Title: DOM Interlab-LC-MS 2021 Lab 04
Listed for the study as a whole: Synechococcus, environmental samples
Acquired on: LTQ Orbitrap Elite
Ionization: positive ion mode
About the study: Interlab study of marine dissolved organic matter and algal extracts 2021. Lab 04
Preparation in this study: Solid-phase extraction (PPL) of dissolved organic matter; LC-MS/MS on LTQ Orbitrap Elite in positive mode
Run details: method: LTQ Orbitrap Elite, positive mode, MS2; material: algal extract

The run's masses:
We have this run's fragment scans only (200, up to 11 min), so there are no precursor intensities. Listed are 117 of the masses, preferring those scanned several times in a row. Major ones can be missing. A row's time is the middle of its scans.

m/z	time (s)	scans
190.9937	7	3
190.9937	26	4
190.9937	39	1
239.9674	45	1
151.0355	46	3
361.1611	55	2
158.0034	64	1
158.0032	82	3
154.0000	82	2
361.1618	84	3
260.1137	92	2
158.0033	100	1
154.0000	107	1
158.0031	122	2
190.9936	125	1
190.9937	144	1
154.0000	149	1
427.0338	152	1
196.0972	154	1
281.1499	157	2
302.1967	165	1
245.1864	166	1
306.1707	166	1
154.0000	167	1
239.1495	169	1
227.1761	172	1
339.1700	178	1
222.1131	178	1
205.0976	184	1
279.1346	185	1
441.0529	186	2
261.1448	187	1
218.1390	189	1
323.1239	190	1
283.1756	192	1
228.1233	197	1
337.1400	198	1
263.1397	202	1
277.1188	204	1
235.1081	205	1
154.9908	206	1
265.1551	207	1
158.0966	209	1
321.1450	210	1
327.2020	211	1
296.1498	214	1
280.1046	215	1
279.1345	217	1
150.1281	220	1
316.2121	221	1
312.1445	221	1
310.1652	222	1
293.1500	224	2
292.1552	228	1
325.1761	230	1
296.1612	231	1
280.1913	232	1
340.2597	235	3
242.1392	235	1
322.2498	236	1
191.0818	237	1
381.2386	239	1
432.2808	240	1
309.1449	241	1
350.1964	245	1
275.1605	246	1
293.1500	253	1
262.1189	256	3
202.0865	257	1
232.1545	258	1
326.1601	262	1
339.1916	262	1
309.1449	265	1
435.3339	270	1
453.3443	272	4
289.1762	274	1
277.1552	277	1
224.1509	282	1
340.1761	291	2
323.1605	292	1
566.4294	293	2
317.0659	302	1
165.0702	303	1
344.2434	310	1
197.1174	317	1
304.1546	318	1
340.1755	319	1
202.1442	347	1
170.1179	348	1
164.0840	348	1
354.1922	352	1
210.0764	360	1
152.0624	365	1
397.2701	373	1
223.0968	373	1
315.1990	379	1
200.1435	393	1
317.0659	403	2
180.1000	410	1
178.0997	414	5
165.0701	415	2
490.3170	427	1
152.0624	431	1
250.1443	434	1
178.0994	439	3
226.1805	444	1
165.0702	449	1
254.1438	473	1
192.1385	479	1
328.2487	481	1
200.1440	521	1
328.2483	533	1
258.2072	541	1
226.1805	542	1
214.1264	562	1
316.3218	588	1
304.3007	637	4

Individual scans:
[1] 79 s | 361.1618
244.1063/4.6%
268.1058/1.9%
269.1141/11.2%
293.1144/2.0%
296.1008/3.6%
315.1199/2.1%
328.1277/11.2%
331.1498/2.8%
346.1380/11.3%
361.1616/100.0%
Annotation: C15H25N2O8+; most likely C15H24N2O8 as [M+H]+. No structure assigned. (p = 0.96). Class: Carboxylic acids and derivatives.
Assigned peaks: 361.1616 C15H25N2O8+ precursor; 346.1380 C14H22N2O8+•; 331.1498 C14H23N2O7+ loss of CH2O; 328.1277 C14H20N2O7+•; 315.1199 C13H19N2O7+ loss of C2H6O; 296.1008 C13H16N2O6+•; 293.1144 C14H17N2O5+; 269.1141 C12H17N2O5+ loss of C3H8O3; 268.1058 C12H16N2O5+•; 244.1063 C10H16N2O5+•

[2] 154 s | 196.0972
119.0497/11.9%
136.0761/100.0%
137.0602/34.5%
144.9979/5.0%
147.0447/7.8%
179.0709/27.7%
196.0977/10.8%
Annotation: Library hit: Tyrosine methyl ester; C10H13NO3; [M+H]+; COC(=O)C(N)Cc1ccc(O)cc1.
Assigned peaks: 196.0977 C10H14NO3+ precursor; 179.0709 C10H11O3+ loss of NH3; 147.0447 C9H7O2+; 137.0602 C8H9O2+ loss of C2H5NO; 136.0761 C8H10NO+ tyrosine immonium; 119.0497 C8H7O+ loss of C2H7NO2

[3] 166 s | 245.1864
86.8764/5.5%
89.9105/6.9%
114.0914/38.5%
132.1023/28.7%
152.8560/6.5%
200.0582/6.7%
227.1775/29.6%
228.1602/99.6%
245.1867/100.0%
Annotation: Likely N-(6-aminohexanoyl)-6-aminohexanoic acid, NCCCCCC(=O)NCCCCCC(=O)O (C12H24N2O3, [M+H]+). (p = 0.73).
Possible structures for C12H24N2O3 [M+H]+ (probability): 73% N-(6-aminohexanoyl)-6-aminohexanoic acid, NCCCCCC(=O)NCCCCCC(=O)O; 27% none of these
Assigned peaks: 245.1867 C12H25N2O3+ precursor; 228.1602 C12H22NO3+ loss of NH3; 132.1023 C6H14NO2+ from *NCCCCCC(=O)O; 114.0914 C6H12NO+ from *C(=O)CCCCCN

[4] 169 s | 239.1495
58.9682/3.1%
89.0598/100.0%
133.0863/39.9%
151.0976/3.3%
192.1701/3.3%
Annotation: Likely pentaethylene glycol, OCCOCCOCCOCCOCCO (C10H22O6, [M+H]+). (p = 0.87). Class: Organooxygen compounds.
Possible structures for C10H22O6 [M+H]+ (probability): 87% pentaethylene glycol, OCCOCCOCCOCCOCCO; 13% none of these
Assigned peaks: 133.0863 C6H13O3+ from *CCOCCOCCO; 89.0598 C4H9O2+ from *CCOCCO

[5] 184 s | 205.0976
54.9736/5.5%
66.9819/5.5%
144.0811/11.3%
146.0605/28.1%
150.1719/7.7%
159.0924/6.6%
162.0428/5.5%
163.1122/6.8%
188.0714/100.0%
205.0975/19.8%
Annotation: Likely Tryptophan, NC(Cc1c[nH]c2ccccc12)C(=O)O (C11H12N2O2, [M+H]+). (p = 0.80). Class: Indoles and derivatives.
Possible structures for C11H12N2O2 [M+H]+ (probability): 80% Tryptophan, NC(Cc1c[nH]c2ccccc12)C(=O)O; 20% none of these
Assigned peaks: 205.0975 C11H13N2O2+ precursor; 188.0714 C11H10NO2+ loss of NH3; 159.0924 C10H11N2+ tryptophan immonium; 146.0605 C9H8NO+ loss of C2H5NO; 144.0811 C10H10N+ loss of CH3NO2

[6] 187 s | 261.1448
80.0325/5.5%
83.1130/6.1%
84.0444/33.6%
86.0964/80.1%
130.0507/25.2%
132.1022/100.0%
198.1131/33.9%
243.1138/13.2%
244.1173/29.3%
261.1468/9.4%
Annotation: Neutral formula C11H20N2O5 ([M+H]+); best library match gamma-Glutamylleucine, SMILES O=C(CCC(N)C(=O)O)NC(CC(C)C)C(=O)O. Stereochemistry is not determined.
Assigned peaks: 261.1468 C11H21N2O5+ precursor; 198.1131 C10H16NO3+ loss of CH5NO2; 132.1022 C6H14NO2+; 130.0507 C5H8NO3+; 86.0964 C5H12N+; 84.0444 C4H6NO+

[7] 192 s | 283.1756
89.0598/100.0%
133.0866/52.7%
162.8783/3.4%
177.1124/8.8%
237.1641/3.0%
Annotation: Likely Hexaethylene glycol, OCCOCCOCCOCCOCCOCCO (C12H26O7, [M+H]+). (p = 0.82).
Possible structures for C12H26O7 [M+H]+ (probability): 82% Hexaethylene glycol, OCCOCCOCCOCCOCCOCCO; 18% none of these
Assigned peaks: 177.1124 C8H17O4+ from *CCOCCOCCOCCO; 133.0866 C6H13O3+ from *CCOCCOCCO; 89.0598 C4H9O2+ from *CCOCCO

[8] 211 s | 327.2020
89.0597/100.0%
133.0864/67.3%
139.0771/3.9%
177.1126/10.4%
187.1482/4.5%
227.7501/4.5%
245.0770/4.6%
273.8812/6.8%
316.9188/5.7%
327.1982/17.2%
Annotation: heptaethylene glycol, OCCOCCOCCOCCOCCOCCOCCO; C14H30O8, [M+H]+. No standard was run. (p = 0.95).
Possible structures for C14H30O8 [M+H]+ (probability): 95% heptaethylene glycol, OCCOCCOCCOCCOCCOCCOCCO; 5% none of these
Assigned peaks: 177.1126 C8H17O4+ from *CCOCCOCCOCCO; 133.0864 C6H13O3+ from *CCOCCOCCO; 89.0597 C4H9O2+ from *CCOCCO

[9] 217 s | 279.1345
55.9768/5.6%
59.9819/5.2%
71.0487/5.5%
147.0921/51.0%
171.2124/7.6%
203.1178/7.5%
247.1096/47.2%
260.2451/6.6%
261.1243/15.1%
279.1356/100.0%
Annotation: Tentatively alpha-ribazole, Cc1cc2ncn(C3OC(CO)C(O)C3O)c2cc1C (C14H18N2O4, [M+H]+). (p = 0.66). Class: Nucleoside and nucleotide analogues.
Possible structures for C14H18N2O4 [M+H]+ (probability): 66% alpha-ribazole, Cc1cc2ncn(C3OC(CO)C(O)C3O)c2cc1C; 34% none of these
Assigned peaks: 279.1356 C14H19N2O4+ precursor; 261.1243 C14H17N2O3+ loss of H2O; 203.1178 C12H15N2O+ loss of C2H4O3; 147.0921 C9H11N2+; 71.0487 C4H7O+

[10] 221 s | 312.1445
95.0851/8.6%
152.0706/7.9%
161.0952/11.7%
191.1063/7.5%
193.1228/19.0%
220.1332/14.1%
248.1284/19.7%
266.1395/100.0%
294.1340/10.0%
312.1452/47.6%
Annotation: C15H21NO6, [M+H]+: 3-Pyrrolidineacetic acid, 2-carboxy-4-[(1Z,3E,5R)-5-carboxy-1-methyl-1,3-hexadien-1-yl]-, (2S,3S,4S)- or an isomer (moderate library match). CC(=CC=CC(C)C(=O)O)C1CNC(C(=O)O)C1CC(=O)O.
Assigned peaks: 312.1452 C15H22NO6+ precursor; 294.1340 C15H20NO5+ loss of H2O; 266.1395 C14H20NO4+ loss of CH2O2; 248.1284 C14H18NO3+ loss of CH2O2 + H2O; 220.1332 C13H18NO2+ loss of C2H4O4; 193.1228 C12H17O2+; 191.1063 C12H15O2+; 152.0706 C8H10NO2+; 95.0851 C7H11+

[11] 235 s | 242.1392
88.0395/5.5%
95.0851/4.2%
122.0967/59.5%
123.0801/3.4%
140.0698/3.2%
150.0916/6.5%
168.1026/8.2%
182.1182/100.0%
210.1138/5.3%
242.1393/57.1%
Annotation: Tentatively C=C(C)C1CNC(C(=O)OC)C1CC(=O)OC (C12H19NO4, [M+H]+). (p = 0.62). Class: Carboxylic acids and derivatives.
Possible structures for C12H19NO4 [M+H]+ (probability): 62% C=C(C)C1CNC(C(=O)OC)C1CC(=O)OC; 38% none of these
Assigned peaks: 242.1393 C12H20NO4+ precursor; 210.1138 C11H16NO3+ loss of CH4O; 182.1182 C10H16NO2+ loss of C2H4O2; 168.1026 C9H14NO2+ loss of C3H6O2; 150.0916 C9H12NO+ loss of C3H8O3; 122.0967 C8H12N+; 95.0851 C7H11+; 88.0395 C3H6NO2+

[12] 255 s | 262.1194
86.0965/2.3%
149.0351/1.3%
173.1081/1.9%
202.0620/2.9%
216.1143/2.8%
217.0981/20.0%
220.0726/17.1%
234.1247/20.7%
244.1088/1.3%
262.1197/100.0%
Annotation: C13H15N3O3, seen as [M+H]+. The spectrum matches Imazapyr, CC(C)C1(C)N=C(c2ncccc2C(=O)O)NC1=O (MSI level 2).
Assigned peaks: 262.1197 C13H16N3O3+ precursor; 244.1088 C13H14N3O2+ loss of H2O; 234.1247 C12H16N3O2+ loss of CO; 220.0726 C10H10N3O3+ loss of C3H6; 217.0981 C12H13N2O2+ loss of CH3NO; 216.1143 C12H14N3O+ loss of CH2O2; 202.0620 C10H8N3O2+ loss of C3H8O; 173.1081 C11H13N2+ loss of C2H3NO3; 86.0965 C5H12N+

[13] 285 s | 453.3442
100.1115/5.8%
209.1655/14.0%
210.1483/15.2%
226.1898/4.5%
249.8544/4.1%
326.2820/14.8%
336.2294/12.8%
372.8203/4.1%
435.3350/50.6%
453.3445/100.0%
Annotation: C24H45N4O4+; most likely C24H44N4O4 as [M+H]+. No structure assigned. (p = 0.91). Class: Lactams.
Possible structures for C24H44N4O4 [M+H]+ (probability): 45% O=C1CCCCC(=O)NCCCCCCNC(=O)CCCCC(=O)NCCCCCCN1; 55% none of these
Assigned peaks: 453.3445 C24H45N4O4+ precursor; 435.3350 C24H43N4O3+ loss of H2O; 336.2294 C18H30N3O3+; 326.2820 C18H36N3O2+; 210.1483 C10H18N4O+•; 209.1655 C12H21N2O+; 100.1115 C6H14N+

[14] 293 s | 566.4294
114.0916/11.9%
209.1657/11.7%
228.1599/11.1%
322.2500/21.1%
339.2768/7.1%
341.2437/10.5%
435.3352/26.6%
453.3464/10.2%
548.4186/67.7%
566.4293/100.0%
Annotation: Tentatively O=C1CCCCCNC(=O)CCCCCNC(=O)CCCCCNC(=O)CCCCCNC(=O)CCCCCN1 (C30H55N5O5, [M+H]+). (p = 0.57).
Possible structures for C30H55N5O5 [M+H]+ (probability): 57% O=C1CCCCCNC(=O)CCCCCNC(=O)CCCCCNC(=O)CCCCCNC(=O)CCCCCN1; 43% none of these
Assigned peaks: 566.4293 C30H56N5O5+ precursor; 548.4186 C30H54N5O4+ loss of H2O; 435.3352 C24H43N4O3+; 341.2437 C18H33N2O4+; 339.2768 C18H35N4O2+; 322.2500 C18H32N3O2+; 228.1599 C12H22NO3+; 209.1657 C12H21N2O+; 114.0916 C6H12NO+

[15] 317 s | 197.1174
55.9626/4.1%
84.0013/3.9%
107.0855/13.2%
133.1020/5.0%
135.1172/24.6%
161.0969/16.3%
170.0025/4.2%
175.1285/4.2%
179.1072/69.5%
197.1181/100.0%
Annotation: Formula C11H16O3, ion [M+H]+. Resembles Loliolide (CC1(C)CC(O)CC2(C)OC(=O)C=C12) but not peak for peak; possibly an isomer.
Assigned peaks: 197.1181 C11H17O3+ precursor; 179.1072 C11H15O2+ loss of H2O; 161.0969 C11H13O+ loss of 2 H2O; 135.1172 C10H15+ loss of CH2O3; 133.1020 C10H13+ loss of CH2O2 + H2O; 107.0855 C8H11+ loss of C3H6O3

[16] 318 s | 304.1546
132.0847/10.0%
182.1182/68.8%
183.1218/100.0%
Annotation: Tentatively Cocaine, COC(=O)C1C(OC(=O)c2ccccc2)CC2CCC1N2C (C17H21NO4, [M+H]+). Some main peaks are unassigned, so the spectrum may be mixed.

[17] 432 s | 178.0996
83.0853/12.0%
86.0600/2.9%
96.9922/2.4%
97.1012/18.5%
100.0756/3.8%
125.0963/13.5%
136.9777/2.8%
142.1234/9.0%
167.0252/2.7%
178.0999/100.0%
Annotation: Tentatively 8-chlorooctanamide, NC(=O)CCCCCCCCl (C8H16ClNO, [M+H]+). (p = 0.61).
Possible structures for C8H16ClNO [M+H]+ (probability): 61% 8-chlorooctanamide, NC(=O)CCCCCCCCl; 39% none of these
Assigned peaks: 178.0999 C8H17ClNO+ precursor; 142.1234 C8H16NO+ loss of HCl; 100.0756 C5H10NO+ loss of C3H7Cl; 97.1012 C7H13+ loss of CH4ClNO; 86.0600 C4H8NO+ loss of C4H9Cl; 83.0853 C6H11+ loss of C2H6ClNO

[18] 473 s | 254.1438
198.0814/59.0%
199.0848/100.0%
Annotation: Irgarol, CSc1nc(NC2CC2)nc(NC(C)(C)C)n1; C11H19N5S, [M+H]+. No standard was run. Some main peaks are unassigned, so the spectrum may be mixed.

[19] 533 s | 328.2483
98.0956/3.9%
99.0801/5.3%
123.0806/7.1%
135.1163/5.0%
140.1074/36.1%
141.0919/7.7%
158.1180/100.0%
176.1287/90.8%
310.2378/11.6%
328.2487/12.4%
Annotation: Level 3: C18H33NO4 | [M+H]+ | CC(C)CC1NC(=O)CCCCCCCC(C)OC(=O)CC1O or isomer.
Assigned peaks: 328.2487 C18H34NO4+ precursor; 310.2378 C18H32NO3+ loss of H2O; 176.1287 C8H18NO3+; 158.1180 C8H16NO2+; 140.1074 C8H14NO+; 135.1163 C10H15+; 123.0806 C8H11O+

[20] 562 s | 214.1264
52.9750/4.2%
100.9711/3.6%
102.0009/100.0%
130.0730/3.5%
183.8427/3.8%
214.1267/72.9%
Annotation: Likely Octhilinone, CCCCCCCCn1sccc1=O (C11H19NOS, [M+H]+). (p = 0.71).
Possible structures for C11H19NOS [M+H]+ (probability): 71% Octhilinone, CCCCCCCCn1sccc1=O; 29% none of these
Assigned peaks: 214.1267 C11H20NOS+ precursor; 102.0009 C3H4NOS+

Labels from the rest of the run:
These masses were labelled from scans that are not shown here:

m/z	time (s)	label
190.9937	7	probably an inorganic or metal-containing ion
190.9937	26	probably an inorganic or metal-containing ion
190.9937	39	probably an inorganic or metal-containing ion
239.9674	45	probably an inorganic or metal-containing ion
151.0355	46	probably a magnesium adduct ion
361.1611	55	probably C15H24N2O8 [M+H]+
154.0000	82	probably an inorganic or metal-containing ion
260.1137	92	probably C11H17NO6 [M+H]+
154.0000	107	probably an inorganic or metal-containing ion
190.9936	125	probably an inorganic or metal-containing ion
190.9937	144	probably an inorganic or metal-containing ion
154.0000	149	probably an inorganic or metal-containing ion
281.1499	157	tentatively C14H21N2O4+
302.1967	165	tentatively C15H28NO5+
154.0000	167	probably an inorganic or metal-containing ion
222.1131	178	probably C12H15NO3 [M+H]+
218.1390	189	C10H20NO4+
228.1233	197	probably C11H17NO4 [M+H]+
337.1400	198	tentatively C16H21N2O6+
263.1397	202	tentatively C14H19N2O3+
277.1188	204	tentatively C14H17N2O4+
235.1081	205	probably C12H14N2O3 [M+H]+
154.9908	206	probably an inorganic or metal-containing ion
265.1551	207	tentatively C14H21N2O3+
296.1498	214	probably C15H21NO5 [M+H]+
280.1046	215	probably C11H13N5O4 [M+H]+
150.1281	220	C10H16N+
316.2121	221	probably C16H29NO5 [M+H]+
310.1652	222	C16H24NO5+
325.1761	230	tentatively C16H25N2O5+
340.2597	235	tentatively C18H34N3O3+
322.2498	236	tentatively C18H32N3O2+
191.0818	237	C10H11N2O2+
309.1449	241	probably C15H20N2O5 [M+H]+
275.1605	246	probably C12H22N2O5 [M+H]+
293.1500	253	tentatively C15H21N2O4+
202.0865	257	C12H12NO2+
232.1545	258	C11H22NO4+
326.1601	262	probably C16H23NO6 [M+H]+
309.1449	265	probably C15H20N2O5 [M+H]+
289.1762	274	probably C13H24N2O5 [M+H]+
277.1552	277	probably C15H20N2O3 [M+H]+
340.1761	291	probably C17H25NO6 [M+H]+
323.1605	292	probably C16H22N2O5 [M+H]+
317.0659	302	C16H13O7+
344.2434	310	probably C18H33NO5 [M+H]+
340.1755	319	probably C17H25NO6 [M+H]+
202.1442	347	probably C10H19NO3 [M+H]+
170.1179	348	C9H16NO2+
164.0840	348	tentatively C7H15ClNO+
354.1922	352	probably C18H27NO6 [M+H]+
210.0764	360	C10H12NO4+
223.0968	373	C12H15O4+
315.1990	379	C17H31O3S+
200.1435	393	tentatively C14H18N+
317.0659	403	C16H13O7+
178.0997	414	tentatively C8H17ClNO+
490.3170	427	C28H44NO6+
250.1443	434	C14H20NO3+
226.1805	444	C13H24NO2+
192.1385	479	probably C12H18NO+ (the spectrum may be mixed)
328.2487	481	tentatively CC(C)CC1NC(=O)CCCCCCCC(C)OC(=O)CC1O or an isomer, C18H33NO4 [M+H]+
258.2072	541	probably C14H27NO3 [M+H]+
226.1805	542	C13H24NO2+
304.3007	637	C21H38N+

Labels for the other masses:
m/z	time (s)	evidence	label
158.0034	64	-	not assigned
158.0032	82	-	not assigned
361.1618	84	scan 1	probably C15H24N2O8 [M+H]+
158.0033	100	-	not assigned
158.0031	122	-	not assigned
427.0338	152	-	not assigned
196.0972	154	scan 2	putatively Tyrosine methyl ester, C10H13NO3 [M+H]+
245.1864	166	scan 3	likely N-(6-aminohexanoyl)-6-aminohexanoic acid, C12H24N2O3 [M+H]+, usually a lab contaminant
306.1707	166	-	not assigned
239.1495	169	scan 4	likely pentaethylene glycol, C10H22O6 [M+H]+, usually a lab contaminant
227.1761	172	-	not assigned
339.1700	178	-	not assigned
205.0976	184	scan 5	likely Tryptophan, C11H12N2O2 [M+H]+
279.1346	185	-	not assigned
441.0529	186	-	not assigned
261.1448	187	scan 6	putatively gamma-Glutamylleucine or an isomer, C11H20N2O5 [M+H]+
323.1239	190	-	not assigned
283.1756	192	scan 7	likely Hexaethylene glycol, C12H26O7 [M+H]+, usually a lab contaminant
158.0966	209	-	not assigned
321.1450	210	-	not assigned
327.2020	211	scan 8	heptaethylene glycol, C14H30O8 [M+H]+, usually a lab contaminant
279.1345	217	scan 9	tentatively alpha-ribazole, C14H18N2O4 [M+H]+
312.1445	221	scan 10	tentatively 3-Pyrrolidineacetic acid, 2-carboxy-4-[(1Z,3E,5R)-5-carboxy-1-methyl-1,3-hexadien-1-yl]-, (2S,3S,4S)- or an isomer, C15H21NO6 [M+H]+
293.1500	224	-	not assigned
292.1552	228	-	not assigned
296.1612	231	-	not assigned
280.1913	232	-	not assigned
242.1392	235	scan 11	tentatively C=C(C)C1CNC(C(=O)OC)C1CC(=O)OC, C12H19NO4 [M+H]+
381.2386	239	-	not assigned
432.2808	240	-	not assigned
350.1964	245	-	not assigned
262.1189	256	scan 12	putatively Imazapyr, C13H15N3O3 [M+H]+
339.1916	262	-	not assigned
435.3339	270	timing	probably [M+H-H2O]+ of the molecule that gives 453.3443 (C24H44N4O4)
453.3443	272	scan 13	probably C24H44N4O4 [M+H]+
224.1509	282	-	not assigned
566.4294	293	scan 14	tentatively O=C1CCCCCNC(=O)CCCCCNC(=O)CCCCCNC(=O)CCCCCNC(=O)CCCCCN1, C30H55N5O5 [M+H]+, usually a lab contaminant
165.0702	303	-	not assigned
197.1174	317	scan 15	tentatively Loliolide or an isomer, C11H16O3 [M+H]+
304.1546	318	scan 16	tentatively Cocaine, C17H21NO4 [M+H]+ (the spectrum may be mixed)
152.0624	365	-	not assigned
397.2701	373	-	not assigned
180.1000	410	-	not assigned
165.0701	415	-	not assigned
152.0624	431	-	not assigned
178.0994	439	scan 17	tentatively 8-chlorooctanamide, C8H16ClNO [M+H]+
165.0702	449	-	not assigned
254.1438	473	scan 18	likely Irgarol, C11H19N5S [M+H]+ (the spectrum may be mixed)
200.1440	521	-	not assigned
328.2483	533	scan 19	tentatively CC(C)CC1NC(=O)CCCCCCCC(C)OC(=O)CC1O or an isomer, C18H33NO4 [M+H]+
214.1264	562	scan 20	likely Octhilinone, C11H19NOS [M+H]+, usually a lab contaminant
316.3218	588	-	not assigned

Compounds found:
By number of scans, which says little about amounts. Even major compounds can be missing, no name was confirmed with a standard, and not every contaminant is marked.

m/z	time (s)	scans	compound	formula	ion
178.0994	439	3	tentatively 8-chlorooctanamide	C8H16ClNO	[M+H]+
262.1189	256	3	putatively Imazapyr	C13H15N3O3	[M+H]+
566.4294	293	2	tentatively O=C1CCCCCNC(=O)CCCCCNC(=O)CCCCCNC(=O)CCCCCNC(=O)CCCCCN1, usually a lab contaminant	C30H55N5O5	[M+H]+
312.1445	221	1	tentatively 3-Pyrrolidineacetic acid, 2-carboxy-4-[(1Z,3E,5R)-5-carboxy-1-methyl-1,3-hexadien-1-yl]-, (2S,3S,4S)- or an isomer	C15H21NO6	[M+H]+
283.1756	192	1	likely Hexaethylene glycol, usually a lab contaminant	C12H26O7	[M+H]+
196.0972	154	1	putatively Tyrosine methyl ester	C10H13NO3	[M+H]+
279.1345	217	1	tentatively alpha-ribazole	C14H18N2O4	[M+H]+
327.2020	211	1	heptaethylene glycol, usually a lab contaminant	C14H30O8	[M+H]+
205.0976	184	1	likely Tryptophan	C11H12N2O2	[M+H]+
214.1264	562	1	likely Octhilinone, usually a lab contaminant	C11H19NOS	[M+H]+
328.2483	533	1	tentatively CC(C)CC1NC(=O)CCCCCCCC(C)OC(=O)CC1O or an isomer	C18H33NO4	[M+H]+
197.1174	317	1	tentatively Loliolide or an isomer	C11H16O3	[M+H]+
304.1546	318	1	tentatively Cocaine (the spectrum may be mixed)	C17H21NO4	[M+H]+
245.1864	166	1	likely N-(6-aminohexanoyl)-6-aminohexanoic acid, usually a lab contaminant	C12H24N2O3	[M+H]+
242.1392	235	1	tentatively C=C(C)C1CNC(C(=O)OC)C1CC(=O)OC	C12H19NO4	[M+H]+
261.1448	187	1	putatively gamma-Glutamylleucine or an isomer	C11H20N2O5	[M+H]+
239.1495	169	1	likely pentaethylene glycol, usually a lab contaminant	C10H22O6	[M+H]+
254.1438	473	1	likely Irgarol (the spectrum may be mixed)	C11H19N5S	[M+H]+